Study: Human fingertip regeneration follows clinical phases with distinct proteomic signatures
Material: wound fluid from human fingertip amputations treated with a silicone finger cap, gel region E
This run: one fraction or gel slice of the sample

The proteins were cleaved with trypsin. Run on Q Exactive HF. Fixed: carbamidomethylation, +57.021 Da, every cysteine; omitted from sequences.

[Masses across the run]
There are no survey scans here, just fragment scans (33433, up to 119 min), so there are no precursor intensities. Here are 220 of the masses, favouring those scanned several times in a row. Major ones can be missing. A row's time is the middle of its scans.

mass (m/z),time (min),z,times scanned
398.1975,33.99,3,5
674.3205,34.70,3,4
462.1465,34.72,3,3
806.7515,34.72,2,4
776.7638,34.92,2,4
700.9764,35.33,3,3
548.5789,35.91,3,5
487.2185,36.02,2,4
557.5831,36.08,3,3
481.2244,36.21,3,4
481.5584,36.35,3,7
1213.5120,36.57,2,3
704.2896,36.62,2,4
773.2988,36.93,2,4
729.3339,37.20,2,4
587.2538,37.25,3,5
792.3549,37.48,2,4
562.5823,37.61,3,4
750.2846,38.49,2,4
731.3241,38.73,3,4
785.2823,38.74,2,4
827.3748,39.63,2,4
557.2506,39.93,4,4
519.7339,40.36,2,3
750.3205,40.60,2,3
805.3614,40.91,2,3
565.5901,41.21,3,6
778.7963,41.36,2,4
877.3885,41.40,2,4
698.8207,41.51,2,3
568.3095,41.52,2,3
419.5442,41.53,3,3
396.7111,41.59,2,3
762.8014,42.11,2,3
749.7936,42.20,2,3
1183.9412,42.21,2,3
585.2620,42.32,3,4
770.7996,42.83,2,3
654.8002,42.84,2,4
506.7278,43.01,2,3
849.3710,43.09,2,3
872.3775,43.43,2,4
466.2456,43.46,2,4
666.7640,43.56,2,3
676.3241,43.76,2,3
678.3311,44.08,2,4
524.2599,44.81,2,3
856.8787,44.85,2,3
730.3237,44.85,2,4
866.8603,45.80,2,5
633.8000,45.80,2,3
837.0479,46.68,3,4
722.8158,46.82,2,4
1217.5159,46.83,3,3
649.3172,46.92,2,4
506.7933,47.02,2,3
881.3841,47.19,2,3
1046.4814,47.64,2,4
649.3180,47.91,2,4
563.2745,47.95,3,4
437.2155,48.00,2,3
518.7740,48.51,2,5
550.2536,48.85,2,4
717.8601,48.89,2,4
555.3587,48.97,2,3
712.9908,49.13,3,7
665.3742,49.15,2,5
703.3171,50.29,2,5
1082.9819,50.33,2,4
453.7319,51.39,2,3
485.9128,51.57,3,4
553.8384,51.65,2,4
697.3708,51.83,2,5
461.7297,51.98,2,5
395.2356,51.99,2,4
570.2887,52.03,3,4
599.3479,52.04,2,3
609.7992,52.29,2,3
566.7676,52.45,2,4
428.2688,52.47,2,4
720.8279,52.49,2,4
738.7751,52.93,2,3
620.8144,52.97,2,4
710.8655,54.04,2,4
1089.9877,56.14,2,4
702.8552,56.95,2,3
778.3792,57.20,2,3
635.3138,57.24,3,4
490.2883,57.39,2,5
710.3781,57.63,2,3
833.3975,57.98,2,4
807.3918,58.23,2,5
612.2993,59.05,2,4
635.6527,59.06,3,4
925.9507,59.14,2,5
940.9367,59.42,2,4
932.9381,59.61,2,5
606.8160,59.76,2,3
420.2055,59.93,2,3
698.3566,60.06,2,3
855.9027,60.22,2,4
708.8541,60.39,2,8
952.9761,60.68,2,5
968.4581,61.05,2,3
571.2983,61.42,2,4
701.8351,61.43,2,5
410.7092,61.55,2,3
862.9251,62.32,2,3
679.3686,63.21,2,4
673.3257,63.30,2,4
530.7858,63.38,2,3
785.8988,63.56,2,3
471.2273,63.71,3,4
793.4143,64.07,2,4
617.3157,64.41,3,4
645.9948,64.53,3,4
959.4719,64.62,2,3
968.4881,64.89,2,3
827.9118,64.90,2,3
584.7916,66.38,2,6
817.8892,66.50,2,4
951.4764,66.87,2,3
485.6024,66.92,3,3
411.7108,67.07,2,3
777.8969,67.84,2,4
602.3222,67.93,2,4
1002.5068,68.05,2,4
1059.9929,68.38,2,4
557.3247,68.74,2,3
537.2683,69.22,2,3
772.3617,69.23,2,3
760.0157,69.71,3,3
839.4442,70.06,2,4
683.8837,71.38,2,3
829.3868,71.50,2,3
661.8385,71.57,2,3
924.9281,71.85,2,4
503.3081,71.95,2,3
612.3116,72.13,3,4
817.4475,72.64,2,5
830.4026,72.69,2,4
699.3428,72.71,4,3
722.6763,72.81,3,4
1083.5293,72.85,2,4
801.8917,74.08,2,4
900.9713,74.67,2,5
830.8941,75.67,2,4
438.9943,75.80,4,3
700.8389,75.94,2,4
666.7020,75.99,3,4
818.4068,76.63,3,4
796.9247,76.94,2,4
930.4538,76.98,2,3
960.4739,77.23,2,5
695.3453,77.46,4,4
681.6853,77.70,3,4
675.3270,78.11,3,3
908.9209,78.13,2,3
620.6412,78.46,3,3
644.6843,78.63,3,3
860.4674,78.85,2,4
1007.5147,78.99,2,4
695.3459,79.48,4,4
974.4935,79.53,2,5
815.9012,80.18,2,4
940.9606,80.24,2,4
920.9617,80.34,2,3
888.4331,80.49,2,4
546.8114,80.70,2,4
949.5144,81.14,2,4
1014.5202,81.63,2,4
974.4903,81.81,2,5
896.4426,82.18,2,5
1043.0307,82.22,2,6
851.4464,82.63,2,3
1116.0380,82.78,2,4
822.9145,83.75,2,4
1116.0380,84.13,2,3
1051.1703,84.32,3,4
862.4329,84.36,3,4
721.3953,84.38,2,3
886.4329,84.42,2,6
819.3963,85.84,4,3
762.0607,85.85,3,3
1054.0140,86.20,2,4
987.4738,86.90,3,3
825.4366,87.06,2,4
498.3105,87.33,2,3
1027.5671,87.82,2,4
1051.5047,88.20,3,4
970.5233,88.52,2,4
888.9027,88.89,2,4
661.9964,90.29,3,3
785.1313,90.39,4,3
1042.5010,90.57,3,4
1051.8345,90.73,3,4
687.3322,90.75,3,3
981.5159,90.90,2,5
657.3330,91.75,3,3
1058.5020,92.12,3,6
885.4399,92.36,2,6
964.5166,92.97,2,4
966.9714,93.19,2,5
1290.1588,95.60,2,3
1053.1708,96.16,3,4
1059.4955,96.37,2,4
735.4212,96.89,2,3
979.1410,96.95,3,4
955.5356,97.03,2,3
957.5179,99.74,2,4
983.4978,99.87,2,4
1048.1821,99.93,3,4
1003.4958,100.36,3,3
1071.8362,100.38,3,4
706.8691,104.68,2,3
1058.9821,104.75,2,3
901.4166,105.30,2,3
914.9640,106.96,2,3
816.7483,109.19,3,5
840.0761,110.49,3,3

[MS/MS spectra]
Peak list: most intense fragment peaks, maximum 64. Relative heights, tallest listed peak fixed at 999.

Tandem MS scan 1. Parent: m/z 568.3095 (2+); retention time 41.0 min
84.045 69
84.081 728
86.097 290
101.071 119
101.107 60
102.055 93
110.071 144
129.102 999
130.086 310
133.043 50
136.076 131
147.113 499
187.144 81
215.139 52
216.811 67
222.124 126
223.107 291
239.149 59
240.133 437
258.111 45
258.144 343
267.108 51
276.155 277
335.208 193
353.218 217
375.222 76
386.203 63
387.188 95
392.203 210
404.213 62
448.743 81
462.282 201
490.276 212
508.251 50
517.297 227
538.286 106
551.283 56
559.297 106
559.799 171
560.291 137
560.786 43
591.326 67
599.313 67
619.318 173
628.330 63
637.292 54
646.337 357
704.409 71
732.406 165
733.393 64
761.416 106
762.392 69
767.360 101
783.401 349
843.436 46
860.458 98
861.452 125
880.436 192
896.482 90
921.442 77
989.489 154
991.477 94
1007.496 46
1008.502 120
Assignment: (-17.03)-QKLHELQEK
Confidence in the match: 99%
Alternative assignments: -
Peak labels:
- a(1), 84.045
- imm(K-NH3), 84.081
- imm(L/I), 86.097
- imm(Q), 101.071
- imm(K), 101.107
- imm(E), 102.055
- imm(H), 110.071
- y(1)-H2O, 129.102
- y(1)-NH3, 130.086
- y(1), 147.113
- b(2)-H2O, 222.124
- b(2)-NH3, 223.107
- b(2), 240.133
- y(2)-H2O, 258.144
- int(HE), 267.108
- y(2), 276.155
- b(3)-H2O, 335.208
- b(3), 353.218
- y(3)-H2O, 386.203
- y(3)-NH3, 387.188
- y(6)²⁺, 392.203
- y(3), 404.213
- y(7)²⁺, 448.743
- a(4), 462.282
- b(4), 490.276
- int(HELQ), 508.251
- y(4), 517.297
- prec-H2O²⁺, 559.297
- prec-NH3²⁺, 559.799
- a(5), 591.326
- b(5), 619.318
- y(5)-H2O, 628.330
- y(5), 646.337
- a(6), 704.409
- b(6), 732.406
- y(6), 783.401
- b(7)-NH3, 843.436
- b(7), 860.458
- y(7), 896.482
Another precursor seems to contribute: KQINDYVEK (2+, m/z 568.80): y(3) 375.222, y(4) 538.286, b(5) 599.313, y(6) 767.360, y(7) 880.436, y(8) 1008.502

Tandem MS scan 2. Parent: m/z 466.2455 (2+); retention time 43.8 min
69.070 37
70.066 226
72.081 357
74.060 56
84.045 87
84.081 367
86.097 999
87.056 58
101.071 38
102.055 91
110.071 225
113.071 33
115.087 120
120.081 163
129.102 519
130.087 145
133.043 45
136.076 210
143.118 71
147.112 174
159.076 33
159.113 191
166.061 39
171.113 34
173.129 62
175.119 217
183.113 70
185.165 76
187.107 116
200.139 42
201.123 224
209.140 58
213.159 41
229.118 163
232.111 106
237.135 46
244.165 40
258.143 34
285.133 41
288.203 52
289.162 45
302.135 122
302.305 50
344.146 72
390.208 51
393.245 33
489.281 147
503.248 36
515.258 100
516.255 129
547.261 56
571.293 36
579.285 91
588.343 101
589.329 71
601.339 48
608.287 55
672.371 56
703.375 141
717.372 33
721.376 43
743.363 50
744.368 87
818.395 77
Assignment: IDDVVNTR
Confidence in the match: 99%
Alternative assignments: -
Peak labels:
- imm(V), 72.081
- imm(T), 74.060
- imm(L/I), 86.097
- imm(N), 87.056
- y(1), 175.119
- a(2), 201.123
- b(2), 229.118
- b(3), 344.146
- y(3), 390.208
- y(4), 489.281
- y(5), 588.343
- y(6), 703.375
- y(7), 818.395

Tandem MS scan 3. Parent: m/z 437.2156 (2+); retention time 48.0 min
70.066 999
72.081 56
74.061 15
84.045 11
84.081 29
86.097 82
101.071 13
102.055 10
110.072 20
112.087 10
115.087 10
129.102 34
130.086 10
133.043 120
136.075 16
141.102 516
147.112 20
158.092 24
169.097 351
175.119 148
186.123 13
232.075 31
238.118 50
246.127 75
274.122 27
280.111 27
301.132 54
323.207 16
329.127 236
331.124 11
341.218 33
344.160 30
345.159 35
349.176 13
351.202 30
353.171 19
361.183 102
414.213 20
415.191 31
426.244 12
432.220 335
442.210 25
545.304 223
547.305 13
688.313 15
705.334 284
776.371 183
Assignment: PACIAGER
Confidence in the match: 99%
Alternative assignments: -
Peak labels:
- imm(P), 70.066
- imm(E-H2O), 84.045
- imm(L/I), 86.097
- imm(E), 102.055
- imm(R-NH3), 112.087
- imm(C(cam)), 133.043
- a(2), 141.102
- y(1)-NH3, 158.092
- b(2), 169.097
- y(1), 175.119
- int(AC), 232.075
- int(CI-CO), 246.127
- int(CI), 274.122
- a(3), 301.132
- b(3), 329.127
- y(3)-NH3, 344.160
- int(ACI), 345.159
- y(6)²⁺, 353.171
- y(3), 361.183
- y(4)-H2O, 414.213
- y(4)-NH3, 415.191
- y(4), 432.220
- b(4), 442.210
- y(5), 545.304
- y(6)-NH3, 688.313
- y(6), 705.334
- y(7), 776.371

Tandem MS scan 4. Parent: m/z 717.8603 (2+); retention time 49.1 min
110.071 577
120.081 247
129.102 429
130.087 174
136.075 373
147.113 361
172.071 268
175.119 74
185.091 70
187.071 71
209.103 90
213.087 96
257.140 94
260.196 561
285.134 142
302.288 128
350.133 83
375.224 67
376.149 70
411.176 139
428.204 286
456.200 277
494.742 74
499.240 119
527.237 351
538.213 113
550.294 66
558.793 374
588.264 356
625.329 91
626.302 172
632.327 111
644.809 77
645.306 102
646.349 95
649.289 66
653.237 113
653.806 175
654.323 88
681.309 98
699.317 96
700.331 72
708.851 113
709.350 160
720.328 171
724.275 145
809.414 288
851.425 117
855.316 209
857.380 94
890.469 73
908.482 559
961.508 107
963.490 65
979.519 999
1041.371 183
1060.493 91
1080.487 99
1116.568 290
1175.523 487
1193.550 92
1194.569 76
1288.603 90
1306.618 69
Assignment: GNFHAVYRDDLK
Confidence in the match: 99%
Alternative assignments: -
Peak labels:
- imm(H), 110.071
- imm(F), 120.081
- y(1)-H2O, 129.102
- y(1)-NH3, 130.087
- imm(Y), 136.075
- y(1), 147.113
- b(2), 172.071
- int(HA), 209.103
- int(FH-CO), 257.140
- y(2), 260.196
- int(FH), 285.134
- y(3), 375.224
- a(4), 428.204
- b(4), 456.200
- a(5), 499.240
- b(5), 527.237
- y(9)²⁺, 558.793
- b(10)²⁺, 588.264
- b(6), 626.302
- y(10)²⁺, 632.327
- b(11)²⁺, 644.809
- b(11)²⁺ iso1, 645.306
- y(5), 646.349
- prec-H2O²⁺, 708.851
- prec-NH3²⁺, 709.350
- y(6), 809.414
- y(7)-H2O, 890.469
- y(7), 908.482
- y(8)-H2O, 961.508
- y(8), 979.519
- b(9), 1060.493
- y(9), 1116.568
- b(10), 1175.523
- b(11), 1288.603
Another precursor seems to contribute: ETYGEMADCCAK (2+, m/z 717.77): y(4) 538.213, y(5) 653.237, y(6) 724.275, y(7) 855.316, y(9) 1041.371

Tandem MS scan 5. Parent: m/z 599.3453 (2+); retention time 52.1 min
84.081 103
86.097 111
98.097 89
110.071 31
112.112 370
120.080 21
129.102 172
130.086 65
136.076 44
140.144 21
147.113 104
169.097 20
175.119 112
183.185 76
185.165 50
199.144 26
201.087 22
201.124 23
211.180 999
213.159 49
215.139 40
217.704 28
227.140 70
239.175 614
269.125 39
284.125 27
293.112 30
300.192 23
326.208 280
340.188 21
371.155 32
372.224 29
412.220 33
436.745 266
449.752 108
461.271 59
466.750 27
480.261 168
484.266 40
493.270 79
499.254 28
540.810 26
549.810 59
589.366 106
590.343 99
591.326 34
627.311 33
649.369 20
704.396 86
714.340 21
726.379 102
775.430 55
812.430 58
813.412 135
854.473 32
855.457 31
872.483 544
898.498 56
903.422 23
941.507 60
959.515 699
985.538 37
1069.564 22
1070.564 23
Assignment: (+26.02)-VLSPADKTNVK
Confidence in the match: 45%
Alternative assignments: -
Peak labels:
- imm(K-NH3), 84.081
- imm(L/I), 86.097
- a(1), 98.097
- y(1)-H2O, 129.102
- y(1)-NH3, 130.086
- y(1), 147.113
- int(PA), 169.097
- int(LS), 201.124
- a(2), 211.180
- b(2), 239.175
- int(PAD), 284.125
- b(3), 326.208
- int(SPAD), 371.155
- int(PADK), 412.220
- y(8)²⁺, 436.745
- y(4), 461.271
- y(9)²⁺, 480.261
- y(5), 589.366
- prec-H2O²⁺, 590.343
- int(PADKTN), 627.311
- y(6), 704.396
- y(7), 775.430
- y(8)-H2O, 854.473
- y(8)-NH3, 855.457
- y(8), 872.483
- y(9)-H2O, 941.507
- y(9), 959.515

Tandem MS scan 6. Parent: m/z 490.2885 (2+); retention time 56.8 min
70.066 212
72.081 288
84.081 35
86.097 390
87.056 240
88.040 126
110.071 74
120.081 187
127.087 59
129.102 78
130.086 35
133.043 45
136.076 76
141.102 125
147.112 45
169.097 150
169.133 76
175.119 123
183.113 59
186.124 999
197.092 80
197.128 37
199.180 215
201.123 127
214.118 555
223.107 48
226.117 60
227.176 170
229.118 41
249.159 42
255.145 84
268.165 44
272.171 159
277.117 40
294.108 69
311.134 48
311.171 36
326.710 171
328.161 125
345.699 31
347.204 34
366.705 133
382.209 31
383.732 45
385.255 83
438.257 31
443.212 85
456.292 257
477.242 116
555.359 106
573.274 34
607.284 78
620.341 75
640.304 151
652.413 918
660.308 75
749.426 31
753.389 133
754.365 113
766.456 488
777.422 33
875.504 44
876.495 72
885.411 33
Assignment: NVNPVALPR
Confidence in the match: 99%
Alternative assignments: -
Peak labels:
- imm(P), 70.066
- imm(V), 72.081
- imm(L/I), 86.097
- a(1), 87.056
- int(PV-CO), 169.133
- y(1), 175.119
- a(2), 186.124
- b(2)-NH3, 197.092
- int(PV), 197.128
- b(2), 214.118
- y(2)-NH3, 255.145
- int(PVA), 268.165
- y(2), 272.171
- b(3)-NH3, 311.134
- int(VNP), 311.171
- y(6)²⁺, 326.710
- b(3), 328.161
- int(NPVA), 382.209
- y(7)²⁺, 383.732
- y(3), 385.255
- y(4), 456.292
- y(5), 555.359
- y(6), 652.413
- y(7)-NH3, 749.426
- y(7), 766.456

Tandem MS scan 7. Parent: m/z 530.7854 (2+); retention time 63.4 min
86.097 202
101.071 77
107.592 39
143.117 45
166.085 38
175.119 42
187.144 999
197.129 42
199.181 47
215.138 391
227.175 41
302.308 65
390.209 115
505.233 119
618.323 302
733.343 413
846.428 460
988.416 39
Assignment: TLLDIDNTR
Confidence in the match: 99%
Alternative assignments: -
Peak labels:
- imm(L/I), 86.097
- y(1), 175.119
- a(2), 187.144
- b(2)-H2O, 197.129
- int(LL-CO), 199.181
- b(2), 215.138
- int(LL), 227.175
- y(3), 390.209
- y(4), 505.233
- y(5), 618.323
- y(6), 733.343
- y(7), 846.428

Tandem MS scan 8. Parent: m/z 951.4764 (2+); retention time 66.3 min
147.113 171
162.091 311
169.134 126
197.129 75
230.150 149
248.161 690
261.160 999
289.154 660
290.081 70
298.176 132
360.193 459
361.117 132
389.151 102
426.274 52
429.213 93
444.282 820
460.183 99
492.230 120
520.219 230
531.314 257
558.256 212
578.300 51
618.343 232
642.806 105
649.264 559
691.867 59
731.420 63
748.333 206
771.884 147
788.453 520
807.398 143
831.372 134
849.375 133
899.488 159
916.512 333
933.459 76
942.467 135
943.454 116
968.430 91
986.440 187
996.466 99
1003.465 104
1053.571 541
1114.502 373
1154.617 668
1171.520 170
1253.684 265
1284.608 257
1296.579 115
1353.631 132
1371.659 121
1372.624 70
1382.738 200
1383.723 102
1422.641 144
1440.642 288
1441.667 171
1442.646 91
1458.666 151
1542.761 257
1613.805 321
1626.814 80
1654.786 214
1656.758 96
Assignment: (+26.02)-VYACEVTHQGLSSPVTK
Confidence in the match: 70%
Alternative assignments: -
Peak labels:
- y(1), 147.113
- int(PV-CO), 169.134
- int(PV), 197.129
- y(2)-H2O, 230.150
- y(2), 248.161
- a(2), 261.160
- b(2), 289.154
- int(CE), 290.081
- int(PVT), 298.176
- b(3), 360.193
- int(ACE), 361.117
- int(CEV), 389.151
- y(4)-H2O, 426.274
- y(4), 444.282
- int(ACEV), 460.183
- a(4), 492.230
- b(4), 520.219
- y(5), 531.314
- y(6), 618.343
- b(11)²⁺, 642.806
- b(5), 649.264
- y(13)²⁺, 691.867
- y(7), 731.420
- b(6), 748.333
- y(14)²⁺, 771.884
- y(8), 788.453
- y(15)²⁺, 807.398
- b(7)-H2O, 831.372
- b(7), 849.375
- y(9)-NH3, 899.488
- y(9), 916.512
- prec-H2O²⁺, 942.467
- b(8)-H2O, 968.430
- b(8), 986.440
- y(10), 1053.571
- b(9), 1114.502
- y(11), 1154.617
- b(10), 1171.520
- y(12), 1253.684
- b(11), 1284.608
- b(12)-H2O, 1353.631
- y(13), 1382.738
- b(13)-H2O, 1440.642
- b(13), 1458.666
- y(14), 1542.761
- y(15), 1613.805
- b(15), 1654.786

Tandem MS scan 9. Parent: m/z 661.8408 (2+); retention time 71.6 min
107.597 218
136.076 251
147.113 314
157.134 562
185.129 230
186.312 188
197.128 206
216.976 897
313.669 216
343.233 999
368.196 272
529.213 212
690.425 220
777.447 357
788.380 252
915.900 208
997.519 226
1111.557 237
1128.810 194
Assignment: NPNGYSFSIPVK
Confidence in the match: 99%
Alternative assignments: -
Peak labels:
- imm(Y), 136.076
- y(1), 147.113
- int(PV), 197.128
- y(3), 343.233
- b(5)-NH3, 529.213
- y(6), 690.425
- y(7), 777.447
- y(9), 997.519
- y(10), 1111.557

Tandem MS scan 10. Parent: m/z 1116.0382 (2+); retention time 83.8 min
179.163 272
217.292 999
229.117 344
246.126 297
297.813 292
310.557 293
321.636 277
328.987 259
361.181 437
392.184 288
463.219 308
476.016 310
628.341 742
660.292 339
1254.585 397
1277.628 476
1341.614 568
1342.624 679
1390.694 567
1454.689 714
Assignment: DLYANTVLSGGTTM(+15.99)YPGIADR
Confidence in the match: 90%
Alternative assignments: -
Peak labels:
- b(2), 229.117
- y(3), 361.181
- b(3), 392.184
- b(4), 463.219
- y(6), 628.341
- b(6)-H2O, 660.292
- y(12), 1254.585
- y(13), 1341.614
- y(13) iso1, 1342.624
- y(14)-CH4SO, 1390.694
- y(14), 1454.689

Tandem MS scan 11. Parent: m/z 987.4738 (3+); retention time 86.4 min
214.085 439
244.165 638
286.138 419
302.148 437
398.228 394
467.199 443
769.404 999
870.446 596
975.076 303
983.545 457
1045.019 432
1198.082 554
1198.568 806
Assignment: ATFM(+15.99)VGSYGPRPEEYEFLTPVEEAPK
Confidence in the match: 60%
Alternative assignments: -
Peak labels:
- y(2), 244.165
- b(3)-H2O, 302.148
- b(4), 467.199
- y(7), 769.404
- y(8), 870.446
- y(9), 983.545
- y(21)²⁺, 1198.082

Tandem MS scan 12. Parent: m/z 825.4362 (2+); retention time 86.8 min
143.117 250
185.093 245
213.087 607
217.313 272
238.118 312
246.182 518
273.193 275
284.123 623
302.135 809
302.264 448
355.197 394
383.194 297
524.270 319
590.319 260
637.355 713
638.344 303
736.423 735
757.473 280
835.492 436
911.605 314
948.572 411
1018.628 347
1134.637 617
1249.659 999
Assignment: ETAVDGELVVLYDVK
Confidence in the match: 99%
Alternative assignments: -
Peak labels:
- b(2)-H2O, 213.087
- y(2), 246.182
- b(3)-H2O, 284.123
- b(3), 302.135
- b(4)-H2O, 383.194
- y(4), 524.270
- y(5), 637.355
- y(6), 736.423
- y(7), 835.492
- y(8), 948.572
- y(10), 1134.637
- y(11), 1249.659

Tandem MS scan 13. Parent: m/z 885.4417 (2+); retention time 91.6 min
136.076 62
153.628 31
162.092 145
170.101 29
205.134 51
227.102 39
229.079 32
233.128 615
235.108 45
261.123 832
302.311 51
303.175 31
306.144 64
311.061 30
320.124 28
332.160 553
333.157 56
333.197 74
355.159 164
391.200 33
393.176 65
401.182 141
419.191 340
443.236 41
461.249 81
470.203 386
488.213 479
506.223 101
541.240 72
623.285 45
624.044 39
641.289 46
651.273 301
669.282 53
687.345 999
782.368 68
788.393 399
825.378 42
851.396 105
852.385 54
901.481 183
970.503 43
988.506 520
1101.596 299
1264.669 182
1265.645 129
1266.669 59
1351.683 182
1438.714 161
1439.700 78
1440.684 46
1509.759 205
Assignment: (+26.02)-YAASSYLSLTPEQWK
Confidence in the match: 90%
Alternative assignments: -
Peak labels:
- imm(Y), 136.076
- a(1), 162.092
- int(PE), 227.102
- a(2), 233.128
- b(2), 261.123
- b(3), 332.160
- y(2), 333.197
- int(PEQ), 355.159
- b(4)-H2O, 401.182
- b(4), 419.191
- y(3)-H2O, 443.236
- y(3), 461.249
- b(5)-H2O, 488.213
- b(5), 506.223
- int(PEQW), 541.240
- a(6), 641.289
- b(6)-H2O, 651.273
- b(6), 669.282
- y(5), 687.345
- b(7), 782.368
- y(6), 788.393
- b(8)-H2O, 851.396
- y(7), 901.481
- y(8)-H2O, 970.503
- y(8), 988.506
- y(9), 1101.596
- y(10), 1264.669
- y(11), 1351.683
- y(12), 1438.714
- y(13), 1509.759

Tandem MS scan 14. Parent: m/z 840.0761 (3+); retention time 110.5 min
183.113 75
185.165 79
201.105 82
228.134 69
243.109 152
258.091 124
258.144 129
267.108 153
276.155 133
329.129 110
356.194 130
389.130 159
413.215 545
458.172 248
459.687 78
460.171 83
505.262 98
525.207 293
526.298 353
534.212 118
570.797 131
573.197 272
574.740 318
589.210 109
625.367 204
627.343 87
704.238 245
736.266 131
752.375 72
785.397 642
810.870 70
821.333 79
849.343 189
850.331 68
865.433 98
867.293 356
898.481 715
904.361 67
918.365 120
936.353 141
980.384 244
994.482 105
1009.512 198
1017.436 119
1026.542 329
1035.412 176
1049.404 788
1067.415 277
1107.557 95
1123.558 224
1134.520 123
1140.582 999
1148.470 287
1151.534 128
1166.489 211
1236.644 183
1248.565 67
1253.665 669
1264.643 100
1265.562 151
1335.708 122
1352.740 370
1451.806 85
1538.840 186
Assignment: MPCAEDYLSVVLNQLCVLHEK
Confidence in the match: 55%
Alternative assignments: PMCAEDYLSVVLNQLCVLHEK (confidence 40%)
The peaks leave doubt about the order of one residue pair.
Peak labels, taking the likeliest candidate:
- a(2), 201.105
- int(LN), 228.134
- int(NQ), 243.109
- int(PC), 258.091
- y(2)-H2O, 258.144
- int(HE), 267.108
- y(2), 276.155
- int(PCA), 329.129
- int(LNQ), 356.194
- b(3), 389.130
- y(3), 413.215
- int(PCAE), 458.172
- b(4), 460.171
- y(8)-NH3²⁺, 505.262
- y(4), 526.298
- y(9)²⁺, 570.797
- int(PCAED), 573.197
- b(5), 589.210
- y(5), 625.367
- y(10)²⁺, 627.343
- b(6), 704.238
- int(PCAEDY), 736.266
- y(6), 785.397
- b(7), 867.293
- y(7), 898.481
- b(8), 980.384
- y(8)-NH3, 1009.512
- y(8), 1026.542
- b(9)-H2O, 1049.404
- b(9), 1067.415
- y(9)-NH3, 1123.558
- y(9), 1140.582
- b(10)-H2O, 1148.470
- b(10), 1166.489
- y(10)-NH3, 1236.644
- y(10), 1253.665
- b(11), 1265.562
- y(11)-NH3, 1335.708
- y(11), 1352.740
- y(12), 1451.806
- y(13), 1538.840

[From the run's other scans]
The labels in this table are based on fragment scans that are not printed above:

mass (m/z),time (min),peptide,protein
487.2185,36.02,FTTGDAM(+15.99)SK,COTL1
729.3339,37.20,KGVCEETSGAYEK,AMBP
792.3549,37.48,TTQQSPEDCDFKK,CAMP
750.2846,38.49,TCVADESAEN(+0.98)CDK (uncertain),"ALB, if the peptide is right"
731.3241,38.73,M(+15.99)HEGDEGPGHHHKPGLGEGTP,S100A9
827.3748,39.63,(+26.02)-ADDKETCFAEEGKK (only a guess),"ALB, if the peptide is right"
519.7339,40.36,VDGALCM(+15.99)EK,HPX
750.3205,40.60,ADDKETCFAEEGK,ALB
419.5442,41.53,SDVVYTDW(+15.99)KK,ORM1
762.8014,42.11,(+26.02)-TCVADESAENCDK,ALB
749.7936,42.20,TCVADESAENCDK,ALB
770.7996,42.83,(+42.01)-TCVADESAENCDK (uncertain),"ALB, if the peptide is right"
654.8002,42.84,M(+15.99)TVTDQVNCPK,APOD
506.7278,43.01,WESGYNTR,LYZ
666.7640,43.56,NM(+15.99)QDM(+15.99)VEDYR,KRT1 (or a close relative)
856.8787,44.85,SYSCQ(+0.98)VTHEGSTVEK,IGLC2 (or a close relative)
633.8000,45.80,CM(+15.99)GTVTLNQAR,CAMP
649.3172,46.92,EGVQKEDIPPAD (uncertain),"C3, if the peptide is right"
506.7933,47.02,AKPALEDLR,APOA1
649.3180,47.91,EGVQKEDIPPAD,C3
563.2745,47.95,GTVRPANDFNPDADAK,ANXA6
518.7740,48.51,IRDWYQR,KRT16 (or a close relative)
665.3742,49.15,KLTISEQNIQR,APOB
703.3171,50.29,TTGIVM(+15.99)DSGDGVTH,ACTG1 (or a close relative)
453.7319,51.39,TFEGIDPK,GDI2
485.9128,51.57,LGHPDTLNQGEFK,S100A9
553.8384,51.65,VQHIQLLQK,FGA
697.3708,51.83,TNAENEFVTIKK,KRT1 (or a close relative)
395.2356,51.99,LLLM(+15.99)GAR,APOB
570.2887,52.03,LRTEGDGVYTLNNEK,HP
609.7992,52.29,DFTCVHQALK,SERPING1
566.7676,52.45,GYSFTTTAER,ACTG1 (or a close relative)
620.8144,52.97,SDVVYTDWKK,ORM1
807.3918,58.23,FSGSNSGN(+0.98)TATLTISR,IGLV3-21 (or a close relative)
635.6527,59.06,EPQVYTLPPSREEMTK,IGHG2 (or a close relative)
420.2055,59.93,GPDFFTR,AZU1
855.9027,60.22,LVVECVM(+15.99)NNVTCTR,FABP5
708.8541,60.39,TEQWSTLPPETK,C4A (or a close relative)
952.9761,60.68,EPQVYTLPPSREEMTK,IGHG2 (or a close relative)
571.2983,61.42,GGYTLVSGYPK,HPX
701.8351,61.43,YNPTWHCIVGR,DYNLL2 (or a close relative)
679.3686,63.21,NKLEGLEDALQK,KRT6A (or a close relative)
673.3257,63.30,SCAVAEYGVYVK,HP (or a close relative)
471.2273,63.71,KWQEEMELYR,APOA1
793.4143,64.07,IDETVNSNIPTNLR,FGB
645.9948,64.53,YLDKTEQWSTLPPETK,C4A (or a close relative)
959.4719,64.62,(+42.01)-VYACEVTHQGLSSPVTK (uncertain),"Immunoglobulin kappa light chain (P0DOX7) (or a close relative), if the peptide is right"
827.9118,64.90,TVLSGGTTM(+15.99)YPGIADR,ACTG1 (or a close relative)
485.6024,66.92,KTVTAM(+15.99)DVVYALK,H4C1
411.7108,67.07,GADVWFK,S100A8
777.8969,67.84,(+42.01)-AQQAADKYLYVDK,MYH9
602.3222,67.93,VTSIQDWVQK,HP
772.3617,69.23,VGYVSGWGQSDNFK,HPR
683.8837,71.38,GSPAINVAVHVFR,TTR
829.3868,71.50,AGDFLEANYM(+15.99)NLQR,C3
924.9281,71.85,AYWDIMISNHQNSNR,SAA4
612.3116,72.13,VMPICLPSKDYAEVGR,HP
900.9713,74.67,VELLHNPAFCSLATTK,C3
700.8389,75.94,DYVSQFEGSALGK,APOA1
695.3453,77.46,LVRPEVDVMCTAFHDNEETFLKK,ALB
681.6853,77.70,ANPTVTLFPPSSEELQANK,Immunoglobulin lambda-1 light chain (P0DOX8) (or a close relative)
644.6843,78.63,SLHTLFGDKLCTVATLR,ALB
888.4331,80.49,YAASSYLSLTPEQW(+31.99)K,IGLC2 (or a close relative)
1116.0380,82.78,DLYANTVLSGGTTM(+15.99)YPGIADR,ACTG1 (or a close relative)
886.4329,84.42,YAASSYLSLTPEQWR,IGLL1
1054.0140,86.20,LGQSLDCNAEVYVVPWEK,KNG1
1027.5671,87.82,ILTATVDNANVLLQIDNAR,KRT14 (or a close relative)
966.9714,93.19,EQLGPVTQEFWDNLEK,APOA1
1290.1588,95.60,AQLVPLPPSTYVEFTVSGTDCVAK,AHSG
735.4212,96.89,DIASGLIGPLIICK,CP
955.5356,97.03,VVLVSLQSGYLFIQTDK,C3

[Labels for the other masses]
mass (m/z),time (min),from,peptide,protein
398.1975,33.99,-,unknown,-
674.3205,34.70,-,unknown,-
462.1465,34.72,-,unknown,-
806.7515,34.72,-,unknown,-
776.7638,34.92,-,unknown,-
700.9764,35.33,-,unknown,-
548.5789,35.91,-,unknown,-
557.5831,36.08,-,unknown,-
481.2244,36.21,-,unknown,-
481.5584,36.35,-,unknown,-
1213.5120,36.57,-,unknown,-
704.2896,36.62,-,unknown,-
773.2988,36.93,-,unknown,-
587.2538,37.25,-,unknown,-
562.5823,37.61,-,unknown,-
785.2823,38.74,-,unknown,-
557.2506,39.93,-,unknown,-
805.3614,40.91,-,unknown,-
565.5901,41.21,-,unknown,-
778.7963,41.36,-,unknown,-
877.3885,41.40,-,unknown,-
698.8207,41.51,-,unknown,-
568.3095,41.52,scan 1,(-17.03)-QKLHELQEK,APOA1
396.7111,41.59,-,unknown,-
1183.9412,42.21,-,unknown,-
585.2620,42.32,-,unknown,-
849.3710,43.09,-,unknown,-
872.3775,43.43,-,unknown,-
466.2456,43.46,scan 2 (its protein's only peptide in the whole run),IDDVVNTR,CCT4 (rests on one peptide)
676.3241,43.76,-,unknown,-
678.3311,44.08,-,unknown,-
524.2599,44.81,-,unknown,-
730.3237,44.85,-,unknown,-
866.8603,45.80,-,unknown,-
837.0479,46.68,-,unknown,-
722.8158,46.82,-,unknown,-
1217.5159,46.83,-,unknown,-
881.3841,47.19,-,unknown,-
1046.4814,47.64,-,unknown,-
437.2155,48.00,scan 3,PACIAGER,DEFA3 (or a close relative)
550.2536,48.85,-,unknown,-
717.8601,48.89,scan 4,GNFHAVYRDDLK,S100A8
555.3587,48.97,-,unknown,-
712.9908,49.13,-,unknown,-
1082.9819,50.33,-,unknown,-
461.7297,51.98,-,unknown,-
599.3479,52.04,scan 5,(+26.02)-VLSPADKTNVK (only a guess),"HBA1 (or a close relative), if the peptide is right"
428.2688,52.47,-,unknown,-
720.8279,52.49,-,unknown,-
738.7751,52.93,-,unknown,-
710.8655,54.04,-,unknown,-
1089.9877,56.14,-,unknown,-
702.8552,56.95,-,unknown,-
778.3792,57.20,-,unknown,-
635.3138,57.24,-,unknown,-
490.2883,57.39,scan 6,NVNPVALPR,CTSG
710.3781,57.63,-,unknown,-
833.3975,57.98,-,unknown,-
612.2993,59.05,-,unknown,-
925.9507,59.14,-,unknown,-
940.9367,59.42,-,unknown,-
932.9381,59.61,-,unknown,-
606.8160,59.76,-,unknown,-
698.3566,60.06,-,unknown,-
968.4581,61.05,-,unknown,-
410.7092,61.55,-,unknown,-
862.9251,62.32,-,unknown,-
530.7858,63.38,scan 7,TLLDIDNTR,KRT9 (or a close relative)
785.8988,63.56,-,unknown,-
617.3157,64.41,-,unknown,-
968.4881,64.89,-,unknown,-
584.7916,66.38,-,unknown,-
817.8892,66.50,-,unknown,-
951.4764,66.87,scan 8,(+26.02)-VYACEVTHQGLSSPVTK (uncertain),"Immunoglobulin kappa light chain (P0DOX7) (or a close relative), if the peptide is right"
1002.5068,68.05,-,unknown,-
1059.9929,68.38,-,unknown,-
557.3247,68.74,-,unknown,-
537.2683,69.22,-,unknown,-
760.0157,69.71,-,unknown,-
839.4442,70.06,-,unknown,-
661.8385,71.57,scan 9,NPNGYSFSIPVK,APOB
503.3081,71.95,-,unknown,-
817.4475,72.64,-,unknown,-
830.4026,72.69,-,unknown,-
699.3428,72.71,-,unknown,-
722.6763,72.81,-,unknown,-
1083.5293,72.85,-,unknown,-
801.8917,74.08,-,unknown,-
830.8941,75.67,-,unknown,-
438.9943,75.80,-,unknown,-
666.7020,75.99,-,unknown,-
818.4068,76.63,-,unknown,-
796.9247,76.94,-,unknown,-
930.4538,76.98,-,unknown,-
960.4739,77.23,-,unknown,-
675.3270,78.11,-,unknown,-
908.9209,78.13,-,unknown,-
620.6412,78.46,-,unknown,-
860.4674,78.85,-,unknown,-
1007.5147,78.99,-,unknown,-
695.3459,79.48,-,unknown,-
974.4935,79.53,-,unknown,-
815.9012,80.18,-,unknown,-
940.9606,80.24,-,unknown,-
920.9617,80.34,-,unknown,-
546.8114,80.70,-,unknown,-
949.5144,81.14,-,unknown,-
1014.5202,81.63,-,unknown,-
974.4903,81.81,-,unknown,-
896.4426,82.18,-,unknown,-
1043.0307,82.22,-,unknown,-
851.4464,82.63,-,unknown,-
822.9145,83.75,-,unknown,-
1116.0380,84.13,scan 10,DLYANTVLSGGTTM(+15.99)YPGIADR,ACTG1 (or a close relative)
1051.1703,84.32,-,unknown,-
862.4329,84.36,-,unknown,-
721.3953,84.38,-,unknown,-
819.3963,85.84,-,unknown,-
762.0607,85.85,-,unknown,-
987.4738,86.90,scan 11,ATFM(+15.99)VGSYGPRPEEYEFLTPVEEAPK (uncertain),"ARHGDIB, if the peptide is right"
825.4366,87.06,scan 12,ETAVDGELVVLYDVK,ITIH2
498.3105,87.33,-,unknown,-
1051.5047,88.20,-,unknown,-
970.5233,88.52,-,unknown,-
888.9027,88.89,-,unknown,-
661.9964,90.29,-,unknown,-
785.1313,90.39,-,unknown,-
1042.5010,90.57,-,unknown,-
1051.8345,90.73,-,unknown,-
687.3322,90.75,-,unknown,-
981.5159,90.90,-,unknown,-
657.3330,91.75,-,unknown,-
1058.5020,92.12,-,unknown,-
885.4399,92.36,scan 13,(+26.02)-YAASSYLSLTPEQWK,IGLC2 (or a close relative)
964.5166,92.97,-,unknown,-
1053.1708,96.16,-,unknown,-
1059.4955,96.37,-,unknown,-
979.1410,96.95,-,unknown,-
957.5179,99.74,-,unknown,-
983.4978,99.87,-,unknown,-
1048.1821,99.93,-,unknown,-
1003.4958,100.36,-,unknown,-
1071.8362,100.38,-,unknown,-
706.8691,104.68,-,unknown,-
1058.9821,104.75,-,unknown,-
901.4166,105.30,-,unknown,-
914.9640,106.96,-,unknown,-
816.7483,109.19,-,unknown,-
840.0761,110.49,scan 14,MPCAEDYLSVVLNQLCVLHEK (uncertain),"ALB, if the peptide is right"

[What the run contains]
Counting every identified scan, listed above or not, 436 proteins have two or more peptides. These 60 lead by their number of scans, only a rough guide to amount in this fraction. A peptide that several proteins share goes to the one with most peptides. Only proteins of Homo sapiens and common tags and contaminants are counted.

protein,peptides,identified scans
"Albumin (ALB, P02768)",80,388
"Apolipoprotein A-I (APOA1, P02647)",49,242
"Complement C3 (C3, P01024)",84,187
Immunoglobulin kappa light chain (P0DOX7),28,183
"Actin, cytoplasmic 2 (ACTG1, P63261)",37,138
"Protein S100-A8 (S100A8, P05109)",13,129
"Hemoglobin subunit beta (HBB, P68871)",16,118
"Haptoglobin (HP, P00738)",31,114
"Apolipoprotein B-100 (APOB, P04114)",90,106
"Fibrinogen alpha chain (FGA, P02671)",27,90
"Protein S100-A9 (S100A9, P06702)",17,83
"Serotransferrin (TF, P02787)",42,76
"Hemoglobin subunit alpha (HBA1, P69905)",17,73
"Keratin, type II cytoskeletal 1 (KRT1, P04264)",28,69
"Keratin, type I cytoskeletal 16 (KRT16, P08779)",39,65
"Immunoglobulin lambda constant 2 (IGLC2, P0DOY2) (or a close relative)",10,63
"Keratin, type II cytoskeletal 6A (KRT6A, P02538)",31,61
"Fibronectin (FN1, P02751)",40,60
"Histone H4 (H4C1, P62805)",13,59
Immunoglobulin gamma-1 heavy chain (P0DOX5),24,57
"Keratin, type I cytoskeletal 14 (KRT14, P02533)",15,55
"Hemopexin (HPX, P02790)",23,54
"Fibrinogen beta chain (FGB, P02675)",24,53
"Complement C4-A (C4A, P0C0L4) (or a close relative)",37,50
"Alpha-2-macroglobulin (A2M, P01023)",34,47
"Keratin, type I cytoskeletal 9 (KRT9, P35527)",21,47
"Alpha-1-antitrypsin (SERPINA1, P01009)",25,46
"Keratin, type I cytoskeletal 10 (KRT10, P13645)",24,46
"Alpha-1-acid glycoprotein 2 (ORM2, P19652)",11,45
"Fibrinogen gamma chain (FGG, P02679)",24,44
"Azurocidin (AZU1, P20160)",10,44
"Alpha-1-acid glycoprotein 1 (ORM1, P02763)",8,42
"Neutrophil gelatinase-associated lipocalin (LCN2, P80188)",17,39
"Transthyretin (TTR, P02766)",14,39
"Myeloperoxidase (MPO, P05164)",26,38
"Histone H3.1 (H3C1, P68431) (or a close relative)",12,37
"Neutrophil defensin 3 (DEFA3, P59666) (or a close relative)",9,36
"Histone H2B type 1-D (H2BC5, P58876) (or a close relative)",7,36
"Neutrophil elastase (ELANE, P08246)",17,34
"Immunoglobulin heavy constant gamma 2 (IGHG2, P01859)",9,34
"Retinol-binding protein 4 (RBP4, P02753)",8,34
"Apolipoprotein D (APOD, P05090)",8,32
"Fatty acid-binding protein 5 (FABP5, Q01469)",9,30
"Collagen alpha-3(VI) chain (COL6A3, P12111)",22,29
"Lactotransferrin (LTF, P02788)",21,28
"14-3-3 protein zeta/delta (YWHAZ, P63104)",13,28
"Cathelicidin antimicrobial peptide (CAMP, P49913)",10,28
"Kininogen-1 (KNG1, P01042)",22,27
"Plastin-2 (LCP1, P13796)",21,26
"Profilin-1 (PFN1, P07737)",14,26
"Glyceraldehyde-3-phosphate dehydrogenase (GAPDH, P04406)",15,25
"Plasminogen (PLG, P00747)",17,23
"Cathepsin G (CTSG, P08311)",11,23
"Inter-alpha-trypsin inhibitor heavy chain H1 (ITIH1, P19827)",14,22
"Triosephosphate isomerase (TPI1, P60174)",13,22
"Vitronectin (VTN, P04004)",10,22
"Lysozyme C (LYZ, P61626)",9,22
"Immunoglobulin kappa variable 3-15 (IGKV3-15, P01624) (or a close relative)",9,22
"Immunoglobulin kappa variable 1-39 (IGKV1-39, P01597) (or a close relative)",3,22
"Protein AMBP (AMBP, P02760)",11,21